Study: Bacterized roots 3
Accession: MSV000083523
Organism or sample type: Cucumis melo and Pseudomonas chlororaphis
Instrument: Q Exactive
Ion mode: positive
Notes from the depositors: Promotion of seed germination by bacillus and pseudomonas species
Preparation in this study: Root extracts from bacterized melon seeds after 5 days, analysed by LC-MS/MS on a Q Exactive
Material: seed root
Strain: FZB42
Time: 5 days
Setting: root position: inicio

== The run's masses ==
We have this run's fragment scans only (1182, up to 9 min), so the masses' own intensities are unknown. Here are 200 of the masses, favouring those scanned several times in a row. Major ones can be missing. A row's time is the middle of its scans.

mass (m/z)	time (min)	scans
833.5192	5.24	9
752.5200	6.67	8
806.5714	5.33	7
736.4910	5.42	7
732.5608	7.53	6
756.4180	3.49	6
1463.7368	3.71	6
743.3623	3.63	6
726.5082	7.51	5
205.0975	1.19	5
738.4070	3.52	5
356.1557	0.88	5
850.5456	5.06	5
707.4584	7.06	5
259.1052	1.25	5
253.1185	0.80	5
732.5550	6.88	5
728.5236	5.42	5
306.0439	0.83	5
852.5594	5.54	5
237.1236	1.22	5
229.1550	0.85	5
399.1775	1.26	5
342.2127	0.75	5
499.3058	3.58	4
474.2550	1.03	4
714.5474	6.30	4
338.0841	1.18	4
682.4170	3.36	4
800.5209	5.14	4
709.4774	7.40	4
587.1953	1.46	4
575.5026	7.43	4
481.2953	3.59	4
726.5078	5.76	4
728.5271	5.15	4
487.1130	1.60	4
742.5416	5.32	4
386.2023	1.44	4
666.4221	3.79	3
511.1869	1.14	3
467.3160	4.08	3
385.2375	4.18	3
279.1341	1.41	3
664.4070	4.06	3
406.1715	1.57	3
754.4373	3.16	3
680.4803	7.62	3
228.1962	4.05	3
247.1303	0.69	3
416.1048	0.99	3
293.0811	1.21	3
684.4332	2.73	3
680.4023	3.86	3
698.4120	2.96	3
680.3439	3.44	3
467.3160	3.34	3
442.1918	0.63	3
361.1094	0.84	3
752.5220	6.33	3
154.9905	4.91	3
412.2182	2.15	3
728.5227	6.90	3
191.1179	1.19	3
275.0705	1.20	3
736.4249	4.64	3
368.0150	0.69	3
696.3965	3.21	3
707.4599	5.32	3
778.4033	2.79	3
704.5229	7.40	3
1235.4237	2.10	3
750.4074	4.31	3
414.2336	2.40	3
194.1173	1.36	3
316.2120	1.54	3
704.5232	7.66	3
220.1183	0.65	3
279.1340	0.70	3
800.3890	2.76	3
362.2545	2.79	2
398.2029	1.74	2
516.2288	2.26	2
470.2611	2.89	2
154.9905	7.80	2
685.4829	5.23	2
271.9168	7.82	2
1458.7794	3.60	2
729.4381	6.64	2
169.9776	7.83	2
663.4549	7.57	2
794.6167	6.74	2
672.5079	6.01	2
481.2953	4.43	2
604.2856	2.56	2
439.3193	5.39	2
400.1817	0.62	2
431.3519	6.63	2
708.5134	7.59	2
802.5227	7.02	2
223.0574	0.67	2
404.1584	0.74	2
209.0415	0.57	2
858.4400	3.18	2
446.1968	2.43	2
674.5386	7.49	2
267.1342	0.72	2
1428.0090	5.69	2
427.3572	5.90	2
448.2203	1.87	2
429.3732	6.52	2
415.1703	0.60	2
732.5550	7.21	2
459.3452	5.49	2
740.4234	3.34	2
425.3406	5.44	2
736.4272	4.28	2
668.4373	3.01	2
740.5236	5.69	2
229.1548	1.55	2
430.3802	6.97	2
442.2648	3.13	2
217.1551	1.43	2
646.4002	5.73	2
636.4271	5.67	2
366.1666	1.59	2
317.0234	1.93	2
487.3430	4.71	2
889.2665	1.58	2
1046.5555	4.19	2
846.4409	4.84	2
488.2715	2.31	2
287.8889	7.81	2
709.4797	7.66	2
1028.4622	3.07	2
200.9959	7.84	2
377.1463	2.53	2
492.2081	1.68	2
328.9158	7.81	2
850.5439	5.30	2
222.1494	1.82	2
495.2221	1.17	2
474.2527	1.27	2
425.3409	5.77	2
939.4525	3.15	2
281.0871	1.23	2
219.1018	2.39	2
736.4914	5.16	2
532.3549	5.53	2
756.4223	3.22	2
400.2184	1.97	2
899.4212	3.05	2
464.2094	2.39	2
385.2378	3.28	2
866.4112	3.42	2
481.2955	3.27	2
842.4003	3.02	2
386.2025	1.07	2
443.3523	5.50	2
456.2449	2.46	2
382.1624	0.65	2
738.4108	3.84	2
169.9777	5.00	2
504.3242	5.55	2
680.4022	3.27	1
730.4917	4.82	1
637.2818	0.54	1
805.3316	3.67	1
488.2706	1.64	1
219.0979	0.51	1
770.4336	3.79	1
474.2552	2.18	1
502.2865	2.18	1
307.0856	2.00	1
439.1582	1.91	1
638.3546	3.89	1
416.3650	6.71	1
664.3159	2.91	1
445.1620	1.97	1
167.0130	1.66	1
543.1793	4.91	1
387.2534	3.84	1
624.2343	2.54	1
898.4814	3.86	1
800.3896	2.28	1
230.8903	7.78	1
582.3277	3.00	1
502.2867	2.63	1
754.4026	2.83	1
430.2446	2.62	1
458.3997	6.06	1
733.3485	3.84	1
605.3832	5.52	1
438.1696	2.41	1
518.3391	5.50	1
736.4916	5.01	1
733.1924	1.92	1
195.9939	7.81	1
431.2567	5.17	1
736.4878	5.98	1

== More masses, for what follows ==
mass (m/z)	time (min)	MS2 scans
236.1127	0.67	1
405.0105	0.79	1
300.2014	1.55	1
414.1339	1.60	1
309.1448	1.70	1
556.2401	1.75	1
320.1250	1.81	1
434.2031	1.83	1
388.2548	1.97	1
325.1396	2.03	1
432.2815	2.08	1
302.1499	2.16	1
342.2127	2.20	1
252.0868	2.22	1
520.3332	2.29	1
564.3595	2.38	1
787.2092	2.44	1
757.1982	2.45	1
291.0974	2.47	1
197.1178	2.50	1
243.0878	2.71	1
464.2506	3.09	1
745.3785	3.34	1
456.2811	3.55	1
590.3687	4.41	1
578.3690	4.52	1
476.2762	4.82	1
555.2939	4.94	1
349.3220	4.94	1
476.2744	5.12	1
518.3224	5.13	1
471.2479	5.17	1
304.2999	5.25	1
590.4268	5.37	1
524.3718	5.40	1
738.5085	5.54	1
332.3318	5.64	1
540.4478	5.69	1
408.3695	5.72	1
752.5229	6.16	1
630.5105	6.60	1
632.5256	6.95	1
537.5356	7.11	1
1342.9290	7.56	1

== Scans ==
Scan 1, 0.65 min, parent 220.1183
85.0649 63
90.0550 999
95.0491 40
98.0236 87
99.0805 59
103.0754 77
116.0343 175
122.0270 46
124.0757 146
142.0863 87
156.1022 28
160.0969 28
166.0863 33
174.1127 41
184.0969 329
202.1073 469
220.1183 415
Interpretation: Neutral formula C9H17NO5 ([M+H]+); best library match pantothenic acid, SMILES CC(C)(CO)C(O)C(=O)NCCC(=O)O. No standard was run, so an isomer is possible. Class: Organooxygen compounds.
Fragment ions: m/z 220.1183 C9H18NO5+ precursor; m/z 202.1073 C9H16NO4+ (H2O lost); m/z 184.0969 C9H14NO3+ (2 H2O lost); m/z 174.1127 C8H16NO3+ (CH2O2 lost); m/z 166.0863 C9H12NO2+ (3 H2O lost); m/z 160.0969 C7H14NO3+ (piece *CNC(=O)C(O)C(C)(C)CO); m/z 156.1022 C8H14NO2+ (CH2O2 + H2O lost); m/z 142.0863 C7H12NO2+ (C2H6O3 lost); m/z 124.0757 C7H10NO+; m/z 116.0343 C4H6NO3+ (piece *C(=O)NCCC(=O)O); m/z 103.0754 C5H11O2+ (piece *C(O)C(C)(C)CO); m/z 98.0236 C4H4NO2+; m/z 95.0491 C6H7O+; m/z 90.0550 C3H8NO2+; m/z 85.0649 C5H9O+

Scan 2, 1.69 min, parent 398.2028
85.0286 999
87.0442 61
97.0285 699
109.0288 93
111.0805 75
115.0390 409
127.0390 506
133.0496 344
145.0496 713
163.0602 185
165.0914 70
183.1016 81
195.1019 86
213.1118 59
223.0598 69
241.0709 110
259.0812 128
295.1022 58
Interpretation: Tentatively C=C(C)CCOC1OC(COC2OCC(O)C(O)C2O)C(O)C(O)C1O or a related isomer (C16H28O10, [M+NH4]+). Likely class: Fatty Acyls.
Candidates for C16H28O10 [M+NH4]+, with the chance of each: 0.08 C=C(C)CCOC1OC(COC2OCC(O)C(O)C2O)C(O)C(O)C1O; 0.05 C=C(C)CCOC1OC(COC2OC(CO)C(O)C2O)C(O)C(O)C1O; 0.05 CCC=CCOC1OC(COC2OCC(O)C(O)C2O)C(O)C(O)C1O; 0.82 something else
Fragment ions: m/z 295.1022 C11H19O9+; m/z 213.1118 C11H17O4+; m/z 195.1019 C11H15O3+; m/z 183.1016 C10H15O3+; m/z 165.0914 C10H13O2+; m/z 163.0602 C6H11O5+; m/z 145.0496 C6H9O4+; m/z 133.0496 C5H9O4+; m/z 127.0390 C6H7O3+; m/z 115.0390 C5H7O3+; m/z 111.0805 C7H11O+; m/z 109.0288 C6H5O2+; m/z 97.0285 C5H5O2+; m/z 87.0442 C4H7O2+; m/z 85.0286 C4H5O2+

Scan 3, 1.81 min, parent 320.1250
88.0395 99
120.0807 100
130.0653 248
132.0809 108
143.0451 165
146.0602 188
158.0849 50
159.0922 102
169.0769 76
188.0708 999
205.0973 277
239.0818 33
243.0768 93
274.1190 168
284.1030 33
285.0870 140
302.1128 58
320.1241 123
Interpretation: Tentatively NC(CC(=O)NC(Cc1c[nH]c2ccccc12)C(=O)O)C(=O)O or a related isomer (C15H17N3O5, [M+H]+). Likely class: Carboxylic acids and derivatives.
Candidates for C15H17N3O5 [M+H]+, with the chance of each: 0.40 NC(CC(=O)NC(Cc1c[nH]c2ccccc12)C(=O)O)C(=O)O; 0.21 aspartyltryptophan, NC(CC(=O)O)C(=O)NC(Cc1c[nH]c2ccccc12)C(=O)O; 0.39 something else
Fragment ions: m/z 320.1241 C15H18N3O5+ precursor; m/z 302.1128 C15H16N3O4+ (H2O lost); m/z 285.0870 C15H13N2O4+ (H2O + NH3 lost); m/z 274.1190 C14H16N3O3+ (CH2O2 lost); m/z 243.0768 C13H11N2O3+ (C2H7NO2 lost); m/z 205.0973 C11H13N2O2+; m/z 188.0708 C11H10NO2+; m/z 169.0769 C11H9N2+; m/z 159.0922 C10H11N2+; m/z 146.0602 C9H8NO+; m/z 143.0451 C5H7N2O3+; m/z 132.0809 C9H10N+; m/z 130.0653 C9H8N+; m/z 120.0807 C8H10N+; m/z 88.0395 C3H6NO2+

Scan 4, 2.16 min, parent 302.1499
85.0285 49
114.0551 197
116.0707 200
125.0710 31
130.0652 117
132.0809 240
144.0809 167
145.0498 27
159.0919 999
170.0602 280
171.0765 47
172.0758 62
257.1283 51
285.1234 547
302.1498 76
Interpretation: C16H19N3O3, seen as [M+H]+. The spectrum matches trp-pro, NC(Cc1c[nH]c2ccccc12)C(=O)N1CCCC1C(=O)O (MSI level 2). Belongs to Carboxylic acids and derivatives.
Fragment ions: m/z 302.1498 C16H20N3O3+ precursor; m/z 285.1234 C16H17N2O3+ (NH3 lost); m/z 257.1283 C15H17N2O2+ (CH3NO lost); m/z 170.0602 C11H8NO+; m/z 159.0919 C10H11N2+ tryptophan immonium; m/z 144.0809 C10H10N+; m/z 132.0809 C9H10N+ (piece *Cc1c[nH]c2ccccc12)

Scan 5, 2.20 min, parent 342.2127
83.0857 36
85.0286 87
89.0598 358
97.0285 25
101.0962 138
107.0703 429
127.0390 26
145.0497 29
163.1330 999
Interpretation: Likely CCCCOCCOCCOC1OC(CO)C(O)C(O)C1O or a close isomer (C14H28O8, [M+NH4]+). Likely class: Organooxygen compounds.
Fragment ions: m/z 163.1330 C8H19O3+; m/z 107.0703 C4H11O3+; m/z 101.0962 C6H13O+; m/z 89.0598 C4H9O2+; m/z 85.0286 C4H5O2+

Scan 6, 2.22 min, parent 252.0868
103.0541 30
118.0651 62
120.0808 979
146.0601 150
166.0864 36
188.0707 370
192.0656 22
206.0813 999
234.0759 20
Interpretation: Likely n-carboxyacetyl-d-phenylalanine, O=C(O)CC(=O)NC(Cc1ccccc1)C(=O)O (C12H13NO5, [M+H]+). Likely class: Carboxylic acids and derivatives.
Candidates for C12H13NO5 [M+H]+, with the chance of each: 0.75 n-carboxyacetyl-d-phenylalanine, O=C(O)CC(=O)NC(Cc1ccccc1)C(=O)O; 0.25 something else
Fragment ions: m/z 206.0813 C11H12NO3+ (CH2O2 lost); m/z 188.0707 C11H10NO2+ (CH2O2 + H2O lost); m/z 146.0601 C9H8NO+; m/z 120.0808 C8H10N+ phenylalanine immonium; m/z 118.0651 C8H8N+

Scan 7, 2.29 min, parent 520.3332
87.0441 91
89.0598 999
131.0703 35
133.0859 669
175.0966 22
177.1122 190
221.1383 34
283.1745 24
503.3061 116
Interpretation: Putatively undecaethylene glycol (C22H46O12, [M+NH4]+): OCCOCCOCCOCCOCCOCCOCCOCCOCCOCCOCCO Isomers are not excluded. (Organooxygen compounds).
Fragment ions: m/z 503.3061 C22H47O12+ (NH3 lost); m/z 221.1383 C10H21O5+ (piece *CCOCCOCCOCCOCCO); m/z 177.1122 C8H17O4+ (piece *CCOCCOCCOCCO); m/z 175.0966 C8H15O4+; m/z 133.0859 C6H13O3+ (piece *CCOCCOCCO); m/z 131.0703 C6H11O3+; m/z 89.0598 C4H9O2+ (piece *CCOCCO); m/z 87.0441 C4H7O2+

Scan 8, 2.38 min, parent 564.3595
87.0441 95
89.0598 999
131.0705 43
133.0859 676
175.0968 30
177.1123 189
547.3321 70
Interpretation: Putatively dodecaethylene glycol (C24H50O13, [M+NH4]+): O(CCOCCOCCOCCOCCOCCO)CCOCCOCCOCCOCCOCCO. Compound class: Organooxygen compounds.
Fragment ions: m/z 547.3321 C24H51O13+ (NH3 lost); m/z 177.1123 C8H17O4+ (piece *CCOCCOCCOCCO); m/z 175.0968 C8H15O4+; m/z 133.0859 C6H13O3+ (piece *CCOCCOCCO); m/z 131.0705 C6H11O3+; m/z 89.0598 C4H9O2+ (piece *CCOCCO); m/z 87.0441 C4H7O2+

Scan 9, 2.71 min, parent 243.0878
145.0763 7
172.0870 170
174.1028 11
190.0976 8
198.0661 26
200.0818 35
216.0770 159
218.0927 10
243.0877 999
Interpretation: [M+H]+, C12H10N4O2, Cc1cc2nc3nc(O)nc(O)c3nc2cc1C, lumichrome [level 2]. Compound class: Pteridines and derivatives.
Fragment ions: m/z 243.0877 C12H11N4O2+ precursor; m/z 216.0770 C11H10N3O2+ (HCN lost); m/z 200.0818 C11H10N3O+ (HNCO lost); m/z 198.0661 C11H8N3O+ (CH3NO lost); m/z 172.0870 C10H10N3+ (C2HNO2 lost)

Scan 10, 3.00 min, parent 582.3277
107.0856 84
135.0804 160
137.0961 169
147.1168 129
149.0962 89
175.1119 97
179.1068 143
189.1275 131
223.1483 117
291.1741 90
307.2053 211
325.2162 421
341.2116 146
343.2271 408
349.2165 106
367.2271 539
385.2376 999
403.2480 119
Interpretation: Tentatively CC(=O)C1C(O)CC2(C)C3CC=C4C(CC(OC5OC(CO)C(O)C(O)C5O)C(=O)C4(C)C)C3(C)C(=O)CC12C or a related isomer (C30H44O10, [M+NH4]+). Likely class: Steroids and steroid derivatives.
Candidates for C30H44O10 [M+NH4]+, with the chance of each: 0.39 CC(=O)C1C(O)CC2(C)C3CC=C4C(CC(OC5OC(CO)C(O)C(O)C5O)C(=O)C4(C)C)C3(C)C(=O)CC12C; 0.61 something else
Fragment ions: m/z 403.2480 C24H35O5+; m/z 385.2376 C24H33O4+; m/z 343.2271 C22H31O3+; m/z 341.2116 C22H29O3+; m/z 325.2162 C22H29O2+; m/z 307.2053 C22H27O+; m/z 291.1741 C21H23O+; m/z 223.1483 C17H19+; m/z 189.1275 C13H17O+; m/z 179.1068 C11H15O2+; m/z 175.1119 C12H15O+; m/z 149.0962 C10H13O+; m/z 147.1168 C11H15+; m/z 137.0961 C9H13O+; m/z 135.0804 C9H11O+; m/z 107.0856 C8H11+

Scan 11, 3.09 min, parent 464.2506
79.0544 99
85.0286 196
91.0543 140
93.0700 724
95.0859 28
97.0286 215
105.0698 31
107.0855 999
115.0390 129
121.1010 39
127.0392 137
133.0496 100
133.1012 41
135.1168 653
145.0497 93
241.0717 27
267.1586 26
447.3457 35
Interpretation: Level 3: C21H34O10 | [M+NH4]+ | CC1(C)C2CC=C(COC3OC(COC4OCC(O)(CO)C4O)C(O)C(O)C3O)C1C2 or isomer Ambiguous: [(1S,5R)-6,6-Dimethylbicyclo[3.1.1]hept-2-en-2-yl]methyl 6-O-alpha-L-arabinopyranosyl-beta-D-glucopyranoside (CC1(C)C2CC=C(COC3OC(COC4OCC(O)C(O)C4O)C(O)C(O)C3O)C1C2) fits too. Belongs to Lipids and lipid-like molecules > Prenol lipids.
Fragment ions: m/z 267.1586 C15H23O4+; m/z 241.0717 C11H13O6+; m/z 145.0497 C6H9O4+; m/z 135.1168 C10H15+; m/z 133.0496 C5H9O4+; m/z 127.0392 C6H7O3+; m/z 115.0390 C5H7O3+; m/z 107.0855 C8H11+; m/z 105.0698 C8H9+; m/z 97.0286 C5H5O2+; m/z 95.0859 C7H11+; m/z 93.0700 C7H9+; m/z 91.0543 C7H7+; m/z 85.0286 C4H5O2+; m/z 79.0544 C6H7+

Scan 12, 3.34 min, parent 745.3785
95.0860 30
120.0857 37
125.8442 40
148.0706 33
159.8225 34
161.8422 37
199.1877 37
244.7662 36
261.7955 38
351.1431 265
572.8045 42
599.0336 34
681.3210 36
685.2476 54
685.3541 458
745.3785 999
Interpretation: Tentatively Arvenin II, CC(=O)OC(C)(C)CCC(=O)C(C)(O)C1C(O)CC2(C)C3CC=C4C(CC(OC5OC(CO)C(O)C(O)C5O)C(=O)C4(C)C)C3(C)C(=O)CC12C or a related isomer (C38H58O13, [M+Na]+). Likely class: Steroids and steroid derivatives. This scan alone may not settle the call.
Candidates for C38H58O13 [M+Na]+, with the chance of each: 0.22 Arvenin II, CC(=O)OC(C)(C)CCC(=O)C(C)(O)C1C(O)CC2(C)C3CC=C4C(CC(OC5OC(CO)C(O)C(O)C5O)C(=O)C4(C)C)C3(C)C(=O)CC12C; 0.78 something else
Fragment ions: m/z 745.3785 C38H58NaO13+ precursor; m/z 685.3541 C36H54NaO11+ (C2H4O2 lost); m/z 351.1431 C18H23O7+; m/z 95.0860 C7H11+

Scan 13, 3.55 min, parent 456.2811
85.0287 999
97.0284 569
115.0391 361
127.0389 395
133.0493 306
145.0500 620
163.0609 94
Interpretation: Tentatively CCCCCCCCOC1OC(COC2OC(C)C(O)C(O)C2O)C(O)C(O)C1O or a related isomer (C20H38O10, [M+NH4]+). Likely class: Fatty Acyls.
Fragment ions: m/z 163.0609 C6H11O5+; m/z 145.0500 C6H9O4+; m/z 133.0493 C5H9O4+; m/z 127.0389 C6H7O3+; m/z 115.0391 C5H7O3+; m/z 97.0284 C5H5O2+; m/z 85.0287 C4H5O2+

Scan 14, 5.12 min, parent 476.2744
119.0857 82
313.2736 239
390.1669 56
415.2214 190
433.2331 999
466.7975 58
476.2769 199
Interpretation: Tentatively the lipid LPE 16:0 (C21H44NO7P, [M+Na]+).
Fragment ions: m/z 476.2769 C21H44NNaO7P+ precursor; m/z 433.2331 C19H39NaO7P+ (C2H5N lost); m/z 415.2214 C19H37NaO6P+ (C2H7NO lost); m/z 390.1669 C15H30NNaO7P+ (C6H14 lost); m/z 313.2736 C19H37O3+; m/z 119.0857 C9H11+

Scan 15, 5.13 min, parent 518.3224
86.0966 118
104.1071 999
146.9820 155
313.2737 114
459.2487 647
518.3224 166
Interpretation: Lipid LPC 16:0 (C24H50NO7P, [M+Na]+), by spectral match. The spectrum gives chain length, not branching or attachment site. Compound class: lysophosphatidylcholine.
Fragment ions: m/z 518.3224 C24H50NNaO7P+ precursor; m/z 459.2487 C21H41NaO7P+ (C3H9N lost); m/z 313.2737 C19H37O3+; m/z 146.9820 C2H5NaO4P+; m/z 104.1071 C5H14NO+; m/z 86.0966 C5H12N+

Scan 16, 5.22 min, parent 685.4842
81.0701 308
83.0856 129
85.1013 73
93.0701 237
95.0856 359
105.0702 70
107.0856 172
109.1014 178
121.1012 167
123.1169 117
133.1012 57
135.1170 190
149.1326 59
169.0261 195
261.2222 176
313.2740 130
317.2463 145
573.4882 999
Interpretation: Tentatively CCC=CCC=CCC=CCCCCCCCC(=O)OC(COC(=O)CCCCCCCCCCCCCCC)COP(=O)(O)OC or a related isomer (C38H69O8P, [M+H]+). Likely class: Glycerophospholipids.
Fragment ions: m/z 573.4882 C37H65O4+; m/z 313.2740 C19H37O3+; m/z 261.2222 C18H29O+; m/z 169.0261 C4H10O5P+; m/z 149.1326 C11H17+; m/z 135.1170 C10H15+; m/z 133.1012 C10H13+; m/z 123.1169 C9H15+; m/z 121.1012 C9H13+; m/z 109.1014 C8H13+; m/z 107.0856 C8H11+; m/z 105.0702 C8H9+; m/z 95.0856 C7H11+; m/z 93.0701 C7H9+; m/z 85.1013 C6H13+; m/z 83.0856 C6H11+; m/z 81.0701 C6H9+

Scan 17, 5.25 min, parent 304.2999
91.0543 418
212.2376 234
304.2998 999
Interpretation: [M]+ of C21H38N: Benzododecinium, CCCCCCCCCCCC[N+](C)(C)Cc1ccccc1, or an isomer much like it. Likely class: Benzene and substituted derivatives.
Fragment ions: m/z 304.2998 C21H38N+ precursor; m/z 212.2376 C14H30N+ (C7H8 lost); m/z 91.0543 C7H7+

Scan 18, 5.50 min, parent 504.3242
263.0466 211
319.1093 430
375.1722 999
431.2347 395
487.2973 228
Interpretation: Tentatively CC(C)(C)c1cc2c(c(C(C)(C)C)c1)OP(=O)(O)Oc1c(cc(C(C)(C)C)cc1C(C)(C)C)C2 (C29H43O4P, [M+NH4]+).
Candidates for C29H43O4P [M+NH4]+, with the chance of each: 0.63 CC(C)(C)c1cc2c(c(C(C)(C)C)c1)OP(=O)(O)Oc1c(cc(C(C)(C)C)cc1C(C)(C)C)C2; 0.37 something else
Fragment ions: m/z 487.2973 C29H44O4P+ (NH3 lost); m/z 431.2347 C25H36O4P+ (C4H11N lost); m/z 375.1722 C21H28O4P+; m/z 319.1093 C17H20O4P+; m/z 263.0466 C13H12O4P+

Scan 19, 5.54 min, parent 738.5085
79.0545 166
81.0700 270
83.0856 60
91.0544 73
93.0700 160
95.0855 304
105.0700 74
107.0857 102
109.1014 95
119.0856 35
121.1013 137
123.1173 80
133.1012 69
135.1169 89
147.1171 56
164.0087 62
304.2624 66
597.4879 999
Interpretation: PE 36:5, C41H72NO8P, [M+H]+; phosphatidylethanolamine by its class-specific fragments.
Fragment ions: m/z 597.4879 C39H65O4+; m/z 147.1171 C11H15+; m/z 135.1169 C10H15+; m/z 133.1012 C10H13+; m/z 123.1173 C9H15+; m/z 121.1013 C9H13+; m/z 109.1014 C8H13+; m/z 107.0857 C8H11+; m/z 105.0700 C8H9+; m/z 95.0855 C7H11+; m/z 93.0700 C7H9+; m/z 91.0544 C7H7+; m/z 83.0856 C6H11+; m/z 81.0700 C6H9+; m/z 79.0545 C6H7+

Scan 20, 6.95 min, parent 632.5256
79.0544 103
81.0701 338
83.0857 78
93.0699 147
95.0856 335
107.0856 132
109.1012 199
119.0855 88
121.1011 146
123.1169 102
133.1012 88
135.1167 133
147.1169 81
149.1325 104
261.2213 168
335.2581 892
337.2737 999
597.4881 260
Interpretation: The fragments point to diacylglycerol: DG 18:2_18:3, C39H66O5, [M+NH4]+. Double-bond positions are not determined.
Fragment ions: m/z 597.4881 C39H65O4+ (H2O + NH3 lost); m/z 337.2737 C21H37O3+; m/z 335.2581 C21H35O3+; m/z 261.2213 C18H29O+; m/z 149.1325 C11H17+; m/z 147.1169 C11H15+; m/z 135.1167 C10H15+; m/z 133.1012 C10H13+; m/z 123.1169 C9H15+; m/z 121.1011 C9H13+; m/z 119.0855 C9H11+; m/z 109.1012 C8H13+; m/z 107.0856 C8H11+; m/z 95.0856 C7H11+; m/z 93.0699 C7H9+; m/z 83.0857 C6H11+; m/z 81.0701 C6H9+; m/z 79.0544 C6H7+

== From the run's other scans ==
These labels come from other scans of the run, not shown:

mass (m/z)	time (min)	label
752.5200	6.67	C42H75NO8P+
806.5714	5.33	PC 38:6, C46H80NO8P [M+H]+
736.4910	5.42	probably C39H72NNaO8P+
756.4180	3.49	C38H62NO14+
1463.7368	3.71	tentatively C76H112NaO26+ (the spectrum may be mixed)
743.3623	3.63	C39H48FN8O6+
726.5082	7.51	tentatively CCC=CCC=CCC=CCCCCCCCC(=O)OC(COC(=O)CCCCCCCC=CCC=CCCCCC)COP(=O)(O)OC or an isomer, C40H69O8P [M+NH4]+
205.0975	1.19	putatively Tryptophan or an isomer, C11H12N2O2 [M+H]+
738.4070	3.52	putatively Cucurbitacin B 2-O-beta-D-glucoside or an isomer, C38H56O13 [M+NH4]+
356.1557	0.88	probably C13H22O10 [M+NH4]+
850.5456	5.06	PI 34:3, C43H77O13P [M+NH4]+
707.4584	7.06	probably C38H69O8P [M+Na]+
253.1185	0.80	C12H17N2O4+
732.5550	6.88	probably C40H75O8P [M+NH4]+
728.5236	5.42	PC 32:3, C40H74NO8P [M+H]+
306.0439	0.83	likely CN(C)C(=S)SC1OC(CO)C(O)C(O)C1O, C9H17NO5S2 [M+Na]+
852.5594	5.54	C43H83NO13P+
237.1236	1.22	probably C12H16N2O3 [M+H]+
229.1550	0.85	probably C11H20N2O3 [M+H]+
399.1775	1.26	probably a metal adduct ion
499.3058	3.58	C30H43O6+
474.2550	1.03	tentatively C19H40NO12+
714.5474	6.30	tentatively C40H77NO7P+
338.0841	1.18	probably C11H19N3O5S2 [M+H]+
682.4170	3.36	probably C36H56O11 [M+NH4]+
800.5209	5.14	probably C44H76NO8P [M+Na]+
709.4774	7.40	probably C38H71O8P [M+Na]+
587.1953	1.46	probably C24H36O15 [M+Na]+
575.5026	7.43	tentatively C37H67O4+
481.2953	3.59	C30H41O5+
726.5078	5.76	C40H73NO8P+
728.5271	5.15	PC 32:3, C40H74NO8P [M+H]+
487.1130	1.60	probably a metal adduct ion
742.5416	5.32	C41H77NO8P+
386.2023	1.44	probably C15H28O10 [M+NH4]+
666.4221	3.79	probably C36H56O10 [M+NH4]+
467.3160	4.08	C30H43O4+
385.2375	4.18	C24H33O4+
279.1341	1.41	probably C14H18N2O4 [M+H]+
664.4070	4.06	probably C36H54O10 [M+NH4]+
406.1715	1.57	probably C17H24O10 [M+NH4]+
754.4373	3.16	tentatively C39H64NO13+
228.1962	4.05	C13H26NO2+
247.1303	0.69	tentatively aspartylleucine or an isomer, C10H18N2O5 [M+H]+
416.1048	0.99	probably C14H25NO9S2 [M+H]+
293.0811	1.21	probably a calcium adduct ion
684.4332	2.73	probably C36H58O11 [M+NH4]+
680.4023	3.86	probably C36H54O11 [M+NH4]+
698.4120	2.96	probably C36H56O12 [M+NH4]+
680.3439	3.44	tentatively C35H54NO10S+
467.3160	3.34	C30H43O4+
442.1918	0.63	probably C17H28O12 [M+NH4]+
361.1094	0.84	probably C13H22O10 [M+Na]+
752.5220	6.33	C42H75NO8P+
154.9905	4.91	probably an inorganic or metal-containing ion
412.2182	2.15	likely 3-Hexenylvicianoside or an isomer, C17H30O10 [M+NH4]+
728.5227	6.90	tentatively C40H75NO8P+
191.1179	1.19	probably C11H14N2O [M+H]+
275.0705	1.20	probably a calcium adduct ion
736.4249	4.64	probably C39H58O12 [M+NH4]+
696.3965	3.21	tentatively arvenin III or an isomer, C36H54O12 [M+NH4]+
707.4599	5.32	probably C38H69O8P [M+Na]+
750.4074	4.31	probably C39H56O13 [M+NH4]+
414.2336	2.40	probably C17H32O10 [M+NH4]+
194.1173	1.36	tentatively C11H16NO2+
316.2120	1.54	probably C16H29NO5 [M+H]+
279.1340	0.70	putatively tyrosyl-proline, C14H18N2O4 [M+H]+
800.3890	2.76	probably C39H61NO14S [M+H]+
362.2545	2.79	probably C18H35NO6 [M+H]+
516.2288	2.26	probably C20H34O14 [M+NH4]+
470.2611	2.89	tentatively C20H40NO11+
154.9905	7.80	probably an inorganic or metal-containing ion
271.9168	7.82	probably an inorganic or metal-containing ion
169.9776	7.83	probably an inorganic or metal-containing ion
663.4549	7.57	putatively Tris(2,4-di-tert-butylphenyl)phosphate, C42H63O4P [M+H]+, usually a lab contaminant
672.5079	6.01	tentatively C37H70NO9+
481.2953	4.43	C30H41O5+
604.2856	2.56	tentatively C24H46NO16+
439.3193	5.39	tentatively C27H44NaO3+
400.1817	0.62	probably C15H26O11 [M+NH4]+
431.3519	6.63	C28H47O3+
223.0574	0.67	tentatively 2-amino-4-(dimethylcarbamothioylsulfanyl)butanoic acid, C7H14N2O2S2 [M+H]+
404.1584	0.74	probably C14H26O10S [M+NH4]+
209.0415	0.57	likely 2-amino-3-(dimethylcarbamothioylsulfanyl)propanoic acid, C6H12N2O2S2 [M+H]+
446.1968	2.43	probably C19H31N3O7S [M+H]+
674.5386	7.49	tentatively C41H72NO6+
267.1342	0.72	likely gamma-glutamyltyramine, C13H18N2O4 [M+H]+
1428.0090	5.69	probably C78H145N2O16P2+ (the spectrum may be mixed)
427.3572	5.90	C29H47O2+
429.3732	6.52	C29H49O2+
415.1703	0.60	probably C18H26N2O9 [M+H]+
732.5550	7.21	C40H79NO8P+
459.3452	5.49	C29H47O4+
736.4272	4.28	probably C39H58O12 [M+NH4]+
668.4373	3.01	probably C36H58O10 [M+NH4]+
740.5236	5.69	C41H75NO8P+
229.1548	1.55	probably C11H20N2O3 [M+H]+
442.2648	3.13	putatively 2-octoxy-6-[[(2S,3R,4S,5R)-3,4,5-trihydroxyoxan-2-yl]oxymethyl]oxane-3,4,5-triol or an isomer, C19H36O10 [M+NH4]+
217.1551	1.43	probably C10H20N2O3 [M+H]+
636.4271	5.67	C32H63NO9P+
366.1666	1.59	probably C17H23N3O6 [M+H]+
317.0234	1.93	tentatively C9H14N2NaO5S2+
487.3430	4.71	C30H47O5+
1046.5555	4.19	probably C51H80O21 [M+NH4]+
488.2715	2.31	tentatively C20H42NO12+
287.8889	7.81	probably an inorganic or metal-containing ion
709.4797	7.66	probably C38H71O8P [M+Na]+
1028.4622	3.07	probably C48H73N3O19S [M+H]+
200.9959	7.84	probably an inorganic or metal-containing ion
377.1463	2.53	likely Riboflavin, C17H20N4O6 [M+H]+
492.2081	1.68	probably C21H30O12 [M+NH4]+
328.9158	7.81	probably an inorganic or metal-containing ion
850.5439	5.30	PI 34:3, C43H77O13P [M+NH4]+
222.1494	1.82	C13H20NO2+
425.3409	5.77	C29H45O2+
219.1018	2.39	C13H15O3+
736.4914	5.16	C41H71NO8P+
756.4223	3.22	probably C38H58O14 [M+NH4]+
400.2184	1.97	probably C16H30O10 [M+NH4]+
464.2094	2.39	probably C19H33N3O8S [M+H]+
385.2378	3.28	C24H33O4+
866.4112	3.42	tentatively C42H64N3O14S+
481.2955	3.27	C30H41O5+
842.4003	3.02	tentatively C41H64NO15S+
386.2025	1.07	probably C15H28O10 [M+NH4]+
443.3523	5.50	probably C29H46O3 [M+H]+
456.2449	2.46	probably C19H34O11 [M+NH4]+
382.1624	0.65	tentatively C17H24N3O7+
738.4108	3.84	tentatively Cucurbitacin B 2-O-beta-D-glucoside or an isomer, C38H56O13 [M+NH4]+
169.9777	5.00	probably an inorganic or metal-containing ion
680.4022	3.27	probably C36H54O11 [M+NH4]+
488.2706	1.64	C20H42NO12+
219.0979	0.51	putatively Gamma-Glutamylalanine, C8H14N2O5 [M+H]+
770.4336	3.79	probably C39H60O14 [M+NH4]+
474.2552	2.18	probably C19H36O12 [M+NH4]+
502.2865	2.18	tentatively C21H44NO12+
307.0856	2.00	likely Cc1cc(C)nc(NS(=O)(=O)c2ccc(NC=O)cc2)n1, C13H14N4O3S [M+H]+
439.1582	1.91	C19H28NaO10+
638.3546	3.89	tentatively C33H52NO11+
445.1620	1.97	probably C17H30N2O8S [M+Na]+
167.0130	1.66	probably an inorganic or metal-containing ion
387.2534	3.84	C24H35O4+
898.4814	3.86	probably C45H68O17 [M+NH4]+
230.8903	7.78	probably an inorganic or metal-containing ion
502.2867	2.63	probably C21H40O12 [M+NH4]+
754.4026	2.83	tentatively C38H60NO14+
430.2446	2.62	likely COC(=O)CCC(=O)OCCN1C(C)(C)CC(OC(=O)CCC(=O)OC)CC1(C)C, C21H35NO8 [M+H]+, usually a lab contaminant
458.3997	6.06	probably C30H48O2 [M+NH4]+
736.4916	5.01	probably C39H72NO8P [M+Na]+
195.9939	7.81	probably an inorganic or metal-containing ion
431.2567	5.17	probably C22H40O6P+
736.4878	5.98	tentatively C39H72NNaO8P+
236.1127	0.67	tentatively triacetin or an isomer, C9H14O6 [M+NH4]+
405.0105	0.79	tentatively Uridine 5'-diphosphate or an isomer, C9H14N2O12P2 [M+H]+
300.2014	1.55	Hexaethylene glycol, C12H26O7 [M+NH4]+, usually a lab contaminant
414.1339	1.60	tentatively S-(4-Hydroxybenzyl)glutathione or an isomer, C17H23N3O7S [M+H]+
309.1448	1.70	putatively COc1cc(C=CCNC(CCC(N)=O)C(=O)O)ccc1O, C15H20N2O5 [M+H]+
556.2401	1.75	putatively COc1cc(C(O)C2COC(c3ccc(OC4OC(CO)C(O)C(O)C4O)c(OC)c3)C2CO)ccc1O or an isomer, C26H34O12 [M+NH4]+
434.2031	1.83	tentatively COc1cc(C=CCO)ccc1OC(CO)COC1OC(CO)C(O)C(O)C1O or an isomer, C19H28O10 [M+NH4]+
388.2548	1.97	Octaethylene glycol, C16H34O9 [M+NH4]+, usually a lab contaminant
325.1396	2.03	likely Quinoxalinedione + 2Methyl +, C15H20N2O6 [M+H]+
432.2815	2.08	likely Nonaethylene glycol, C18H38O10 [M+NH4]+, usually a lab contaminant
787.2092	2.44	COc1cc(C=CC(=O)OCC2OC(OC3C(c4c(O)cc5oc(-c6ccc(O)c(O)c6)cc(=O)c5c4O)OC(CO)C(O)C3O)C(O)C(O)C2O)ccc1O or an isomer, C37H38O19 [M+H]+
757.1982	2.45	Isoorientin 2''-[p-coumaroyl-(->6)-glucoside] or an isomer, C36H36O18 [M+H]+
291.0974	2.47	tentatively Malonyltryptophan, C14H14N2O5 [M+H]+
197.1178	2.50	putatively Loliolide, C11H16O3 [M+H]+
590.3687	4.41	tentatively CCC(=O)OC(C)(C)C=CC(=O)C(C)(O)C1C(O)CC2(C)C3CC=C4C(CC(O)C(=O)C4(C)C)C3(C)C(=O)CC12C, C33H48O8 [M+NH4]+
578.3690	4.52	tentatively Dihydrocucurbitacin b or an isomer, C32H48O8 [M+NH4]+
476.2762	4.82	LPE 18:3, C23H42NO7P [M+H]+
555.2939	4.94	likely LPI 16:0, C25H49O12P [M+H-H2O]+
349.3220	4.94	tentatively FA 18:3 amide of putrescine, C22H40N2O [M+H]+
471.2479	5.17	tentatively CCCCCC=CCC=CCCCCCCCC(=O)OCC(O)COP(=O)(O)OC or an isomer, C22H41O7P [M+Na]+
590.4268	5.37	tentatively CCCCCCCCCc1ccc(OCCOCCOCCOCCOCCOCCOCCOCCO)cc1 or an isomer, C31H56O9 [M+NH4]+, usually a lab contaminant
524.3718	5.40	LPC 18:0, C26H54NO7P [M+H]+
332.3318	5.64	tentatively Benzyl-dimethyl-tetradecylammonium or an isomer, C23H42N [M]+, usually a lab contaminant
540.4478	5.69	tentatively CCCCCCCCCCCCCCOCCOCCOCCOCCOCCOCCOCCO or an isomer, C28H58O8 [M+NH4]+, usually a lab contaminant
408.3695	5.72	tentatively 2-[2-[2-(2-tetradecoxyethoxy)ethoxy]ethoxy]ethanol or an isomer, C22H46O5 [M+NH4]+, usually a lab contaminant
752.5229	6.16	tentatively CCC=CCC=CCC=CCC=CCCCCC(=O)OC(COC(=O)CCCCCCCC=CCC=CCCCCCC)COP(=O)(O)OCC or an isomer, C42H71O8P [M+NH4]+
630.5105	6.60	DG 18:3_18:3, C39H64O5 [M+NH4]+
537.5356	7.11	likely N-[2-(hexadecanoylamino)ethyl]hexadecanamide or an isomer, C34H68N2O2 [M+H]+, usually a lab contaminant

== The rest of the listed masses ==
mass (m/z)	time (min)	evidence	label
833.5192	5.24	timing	probably [M+H]+ of the molecule that gives 850.5439 (PI 34:3)
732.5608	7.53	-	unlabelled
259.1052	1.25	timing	probably [M+Na]+ of the molecule that gives 237.1236 (C12H16N2O3)
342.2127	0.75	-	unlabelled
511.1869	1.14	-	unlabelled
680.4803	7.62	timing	probably [M+NH4]+ of the molecule that gives 663.4549 (putatively Tris(2,4-di-tert-butylphenyl)phosphate), usually a lab contaminant
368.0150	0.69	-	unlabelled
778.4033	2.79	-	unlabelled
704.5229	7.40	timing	probably [M+NH4]+ of the molecule that gives 709.4774 (C38H71O8P)
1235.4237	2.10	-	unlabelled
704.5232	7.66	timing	probably [M+NH4]+ of the molecule that gives 709.4797 (C38H71O8P)
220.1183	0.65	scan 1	putatively pantothenic acid, C9H17NO5 [M+H]+
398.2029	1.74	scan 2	tentatively C=C(C)CCOC1OC(COC2OCC(O)C(O)C2O)C(O)C(O)C1O or an isomer, C16H28O10 [M+NH4]+
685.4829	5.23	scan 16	tentatively CCC=CCC=CCC=CCCCCCCCC(=O)OC(COC(=O)CCCCCCCCCCCCCCC)COP(=O)(O)OC or an isomer, C38H69O8P [M+H]+
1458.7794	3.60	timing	probably [2M+NH4]+ of the molecule that gives 738.4070 (putatively Cucurbitacin B 2-O-beta-D-glucoside or an isomer)
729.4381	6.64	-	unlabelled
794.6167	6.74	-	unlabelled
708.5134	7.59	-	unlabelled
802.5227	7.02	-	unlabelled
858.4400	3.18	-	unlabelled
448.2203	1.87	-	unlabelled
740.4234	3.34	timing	probably [M+NH4]+ of the molecule that gives 745.3785 (tentatively Arvenin II or an isomer)
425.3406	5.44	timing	probably [M+H-H2O]+ of the molecule that gives 443.3523 (C29H46O3)
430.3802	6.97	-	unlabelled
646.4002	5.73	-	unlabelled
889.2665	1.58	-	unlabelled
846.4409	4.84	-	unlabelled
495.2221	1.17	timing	probably [2M+Na]+ of the molecule that gives 237.1236 (C12H16N2O3)
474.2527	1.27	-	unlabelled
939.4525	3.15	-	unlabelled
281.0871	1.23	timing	probably [M+2Na-H]+ of the molecule that gives 237.1236 (C12H16N2O3)
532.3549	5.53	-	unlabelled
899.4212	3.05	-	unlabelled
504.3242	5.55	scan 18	tentatively CC(C)(C)c1cc2c(c(C(C)(C)C)c1)OP(=O)(O)Oc1c(cc(C(C)(C)C)cc1C(C)(C)C)C2, C29H43O4P [M+NH4]+, usually a lab contaminant
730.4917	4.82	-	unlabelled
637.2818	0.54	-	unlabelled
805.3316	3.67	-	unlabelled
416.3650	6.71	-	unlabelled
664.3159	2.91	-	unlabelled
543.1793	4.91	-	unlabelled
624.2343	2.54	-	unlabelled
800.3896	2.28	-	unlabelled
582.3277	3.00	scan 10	tentatively CC(=O)C1C(O)CC2(C)C3CC=C4C(CC(OC5OC(CO)C(O)C(O)C5O)C(=O)C4(C)C)C3(C)C(=O)CC12C or an isomer, C30H44O10 [M+NH4]+
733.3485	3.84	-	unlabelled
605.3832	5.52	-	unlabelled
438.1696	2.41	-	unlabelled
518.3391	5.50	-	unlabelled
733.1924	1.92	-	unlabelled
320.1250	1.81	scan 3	tentatively NC(CC(=O)NC(Cc1c[nH]c2ccccc12)C(=O)O)C(=O)O or an isomer, C15H17N3O5 [M+H]+
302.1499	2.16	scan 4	putatively trp-pro, C16H19N3O3 [M+H]+
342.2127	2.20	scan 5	likely CCCCOCCOCCOC1OC(CO)C(O)C(O)C1O or an isomer, C14H28O8 [M+NH4]+, usually a lab contaminant
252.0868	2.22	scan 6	likely n-carboxyacetyl-d-phenylalanine, C12H13NO5 [M+H]+
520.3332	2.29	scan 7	putatively undecaethylene glycol, C22H46O12 [M+NH4]+, usually a lab contaminant
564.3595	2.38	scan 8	putatively dodecaethylene glycol, C24H50O13 [M+NH4]+, usually a lab contaminant
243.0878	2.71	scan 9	putatively lumichrome, C12H10N4O2 [M+H]+
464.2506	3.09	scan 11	tentatively CC1(C)C2CC=C(COC3OC(COC4OCC(O)(CO)C4O)C(O)C(O)C3O)C1C2 or an isomer, C21H34O10 [M+NH4]+
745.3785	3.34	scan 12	tentatively Arvenin II or an isomer, C38H58O13 [M+Na]+
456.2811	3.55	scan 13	tentatively CCCCCCCCOC1OC(COC2OC(C)C(O)C(O)C2O)C(O)C(O)C1O or an isomer, C20H38O10 [M+NH4]+
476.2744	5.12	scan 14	tentatively LPE 16:0, C21H44NO7P [M+Na]+
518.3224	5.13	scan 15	putatively LPC 16:0, C24H50NO7P [M+Na]+
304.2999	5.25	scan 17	Benzododecinium or an isomer, C21H38N [M]+, usually a lab contaminant
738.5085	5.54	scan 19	PE 36:5, C41H72NO8P [M+H]+
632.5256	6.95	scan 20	DG 18:2_18:3, C39H66O5 [M+NH4]+
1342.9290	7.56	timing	probably [2M+NH4]+ of the molecule that gives 663.4549 (putatively Tris(2,4-di-tert-butylphenyl)phosphate), usually a lab contaminant

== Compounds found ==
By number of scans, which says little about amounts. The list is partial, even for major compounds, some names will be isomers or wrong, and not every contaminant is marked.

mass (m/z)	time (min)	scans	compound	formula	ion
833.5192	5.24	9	PI 34:3	C43H77O13P	probably [M+H]+
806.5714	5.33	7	PC 38:6	C46H80NO8P	[M+H]+
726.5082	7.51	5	tentatively CCC=CCC=CCC=CCCCCCCCC(=O)OC(COC(=O)CCCCCCCC=CCC=CCCCCC)COP(=O)(O)OC or an isomer	C40H69O8P	[M+NH4]+
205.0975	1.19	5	putatively Tryptophan or an isomer	C11H12N2O2	[M+H]+
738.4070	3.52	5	putatively Cucurbitacin B 2-O-beta-D-glucoside or an isomer	C38H56O13	[M+NH4]+
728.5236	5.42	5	PC 32:3	C40H74NO8P	[M+H]+
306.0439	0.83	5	likely CN(C)C(=S)SC1OC(CO)C(O)C(O)C1O	C9H17NO5S2	[M+Na]+
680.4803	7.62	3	putatively Tris(2,4-di-tert-butylphenyl)phosphate, usually a lab contaminant	C42H63O4P	probably [M+NH4]+
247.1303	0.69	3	tentatively aspartylleucine or an isomer	C10H18N2O5	[M+H]+
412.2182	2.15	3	likely 3-Hexenylvicianoside or an isomer	C17H30O10	[M+NH4]+
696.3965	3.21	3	tentatively arvenin III or an isomer	C36H54O12	[M+NH4]+
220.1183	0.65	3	putatively pantothenic acid	C9H17NO5	[M+H]+
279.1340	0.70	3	putatively tyrosyl-proline	C14H18N2O4	[M+H]+
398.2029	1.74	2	tentatively C=C(C)CCOC1OC(COC2OCC(O)C(O)C2O)C(O)C(O)C1O or an isomer	C16H28O10	[M+NH4]+
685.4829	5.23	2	tentatively CCC=CCC=CCC=CCCCCCCCC(=O)OC(COC(=O)CCCCCCCCCCCCCCC)COP(=O)(O)OC or an isomer	C38H69O8P	[M+H]+
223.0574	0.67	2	tentatively 2-amino-4-(dimethylcarbamothioylsulfanyl)butanoic acid	C7H14N2O2S2	[M+H]+
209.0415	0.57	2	likely 2-amino-3-(dimethylcarbamothioylsulfanyl)propanoic acid	C6H12N2O2S2	[M+H]+
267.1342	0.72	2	likely gamma-glutamyltyramine	C13H18N2O4	[M+H]+
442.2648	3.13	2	putatively 2-octoxy-6-[[(2S,3R,4S,5R)-3,4,5-trihydroxyoxan-2-yl]oxymethyl]oxane-3,4,5-triol or an isomer	C19H36O10	[M+NH4]+
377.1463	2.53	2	likely Riboflavin	C17H20N4O6	[M+H]+
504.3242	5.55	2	tentatively CC(C)(C)c1cc2c(c(C(C)(C)C)c1)OP(=O)(O)Oc1c(cc(C(C)(C)C)cc1C(C)(C)C)C2, usually a lab contaminant	C29H43O4P	[M+NH4]+
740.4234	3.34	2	tentatively Arvenin II or an isomer	C38H58O13	probably [M+NH4]+
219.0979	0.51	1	putatively Gamma-Glutamylalanine	C8H14N2O5	[M+H]+
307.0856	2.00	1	likely Cc1cc(C)nc(NS(=O)(=O)c2ccc(NC=O)cc2)n1	C13H14N4O3S	[M+H]+
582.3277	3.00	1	tentatively CC(=O)C1C(O)CC2(C)C3CC=C4C(CC(OC5OC(CO)C(O)C(O)C5O)C(=O)C4(C)C)C3(C)C(=O)CC12C or an isomer	C30H44O10	[M+NH4]+
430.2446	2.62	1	likely COC(=O)CCC(=O)OCCN1C(C)(C)CC(OC(=O)CCC(=O)OC)CC1(C)C, usually a lab contaminant	C21H35NO8	[M+H]+
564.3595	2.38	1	putatively dodecaethylene glycol, usually a lab contaminant	C24H50O13	[M+NH4]+
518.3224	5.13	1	putatively LPC 16:0	C24H50NO7P	[M+Na]+
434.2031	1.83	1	tentatively COc1cc(C=CCO)ccc1OC(CO)COC1OC(CO)C(O)C(O)C1O or an isomer	C19H28O10	[M+NH4]+
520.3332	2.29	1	putatively undecaethylene glycol, usually a lab contaminant	C22H46O12	[M+NH4]+
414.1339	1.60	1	tentatively S-(4-Hydroxybenzyl)glutathione or an isomer	C17H23N3O7S	[M+H]+
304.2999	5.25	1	Benzododecinium or an isomer, usually a lab contaminant	C21H38N	[M]+
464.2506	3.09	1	tentatively CC1(C)C2CC=C(COC3OC(COC4OCC(O)(CO)C4O)C(O)C(O)C3O)C1C2 or an isomer	C21H34O10	[M+NH4]+
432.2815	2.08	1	likely Nonaethylene glycol, usually a lab contaminant	C18H38O10	[M+NH4]+
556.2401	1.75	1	putatively COc1cc(C(O)C2COC(c3ccc(OC4OC(CO)C(O)C(O)C4O)c(OC)c3)C2CO)ccc1O or an isomer	C26H34O12	[M+NH4]+
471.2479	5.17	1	tentatively CCCCCC=CCC=CCCCCCCCC(=O)OCC(O)COP(=O)(O)OC or an isomer	C22H41O7P	[M+Na]+
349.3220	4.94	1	tentatively FA 18:3 amide of putrescine	C22H40N2O	[M+H]+
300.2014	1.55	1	Hexaethylene glycol, usually a lab contaminant	C12H26O7	[M+NH4]+
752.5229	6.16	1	tentatively CCC=CCC=CCC=CCC=CCCCCC(=O)OC(COC(=O)CCCCCCCC=CCC=CCCCCCC)COP(=O)(O)OCC or an isomer	C42H71O8P	[M+NH4]+
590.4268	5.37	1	tentatively CCCCCCCCCc1ccc(OCCOCCOCCOCCOCCOCCOCCOCCO)cc1 or an isomer, usually a lab contaminant	C31H56O9	[M+NH4]+
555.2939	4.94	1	likely LPI 16:0	C25H49O12P	[M+H-H2O]+
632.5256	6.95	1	DG 18:2_18:3	C39H66O5	[M+NH4]+
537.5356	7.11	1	likely N-[2-(hexadecanoylamino)ethyl]hexadecanamide or an isomer, usually a lab contaminant	C34H68N2O2	[M+H]+
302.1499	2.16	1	putatively trp-pro	C16H19N3O3	[M+H]+
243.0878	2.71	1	putatively lumichrome	C12H10N4O2	[M+H]+
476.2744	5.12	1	tentatively LPE 16:0	C21H44NO7P	[M+Na]+
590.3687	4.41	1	tentatively CCC(=O)OC(C)(C)C=CC(=O)C(C)(O)C1C(O)CC2(C)C3CC=C4C(CC(O)C(=O)C4(C)C)C3(C)C(=O)CC12C	C33H48O8	[M+NH4]+
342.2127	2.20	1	likely CCCCOCCOCCOC1OC(CO)C(O)C(O)C1O or an isomer, usually a lab contaminant	C14H28O8	[M+NH4]+
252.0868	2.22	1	likely n-carboxyacetyl-d-phenylalanine	C12H13NO5	[M+H]+
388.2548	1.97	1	Octaethylene glycol, usually a lab contaminant	C16H34O9	[M+NH4]+
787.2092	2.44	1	COc1cc(C=CC(=O)OCC2OC(OC3C(c4c(O)cc5oc(-c6ccc(O)c(O)c6)cc(=O)c5c4O)OC(CO)C(O)C3O)C(O)C(O)C2O)ccc1O or an isomer	C37H38O19	[M+H]+
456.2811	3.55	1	tentatively CCCCCCCCOC1OC(COC2OC(C)C(O)C(O)C2O)C(O)C(O)C1O or an isomer	C20H38O10	[M+NH4]+
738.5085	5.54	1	PE 36:5	C41H72NO8P	[M+H]+
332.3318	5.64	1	tentatively Benzyl-dimethyl-tetradecylammonium or an isomer, usually a lab contaminant	C23H42N	[M]+
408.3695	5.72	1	tentatively 2-[2-[2-(2-tetradecoxyethoxy)ethoxy]ethoxy]ethanol or an isomer, usually a lab contaminant	C22H46O5	[M+NH4]+
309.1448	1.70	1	putatively COc1cc(C=CCNC(CCC(N)=O)C(=O)O)ccc1O	C15H20N2O5	[M+H]+
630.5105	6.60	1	DG 18:3_18:3	C39H64O5	[M+NH4]+
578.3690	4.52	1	tentatively Dihydrocucurbitacin b or an isomer	C32H48O8	[M+NH4]+
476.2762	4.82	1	LPE 18:3	C23H42NO7P	[M+H]+
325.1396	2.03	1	likely Quinoxalinedione + 2Methyl +	C15H20N2O6	[M+H]+
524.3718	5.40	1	LPC 18:0	C26H54NO7P	[M+H]+
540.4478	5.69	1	tentatively CCCCCCCCCCCCCCOCCOCCOCCOCCOCCOCCOCCO or an isomer, usually a lab contaminant	C28H58O8	[M+NH4]+
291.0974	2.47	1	tentatively Malonyltryptophan	C14H14N2O5	[M+H]+
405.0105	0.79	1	tentatively Uridine 5'-diphosphate or an isomer	C9H14N2O12P2	[M+H]+
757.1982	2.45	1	Isoorientin 2''-[p-coumaroyl-(->6)-glucoside] or an isomer	C36H36O18	[M+H]+
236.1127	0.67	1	tentatively triacetin or an isomer	C9H14O6	[M+NH4]+
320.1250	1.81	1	tentatively NC(CC(=O)NC(Cc1c[nH]c2ccccc12)C(=O)O)C(=O)O or an isomer	C15H17N3O5	[M+H]+
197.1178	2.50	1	putatively Loliolide	C11H16O3	[M+H]+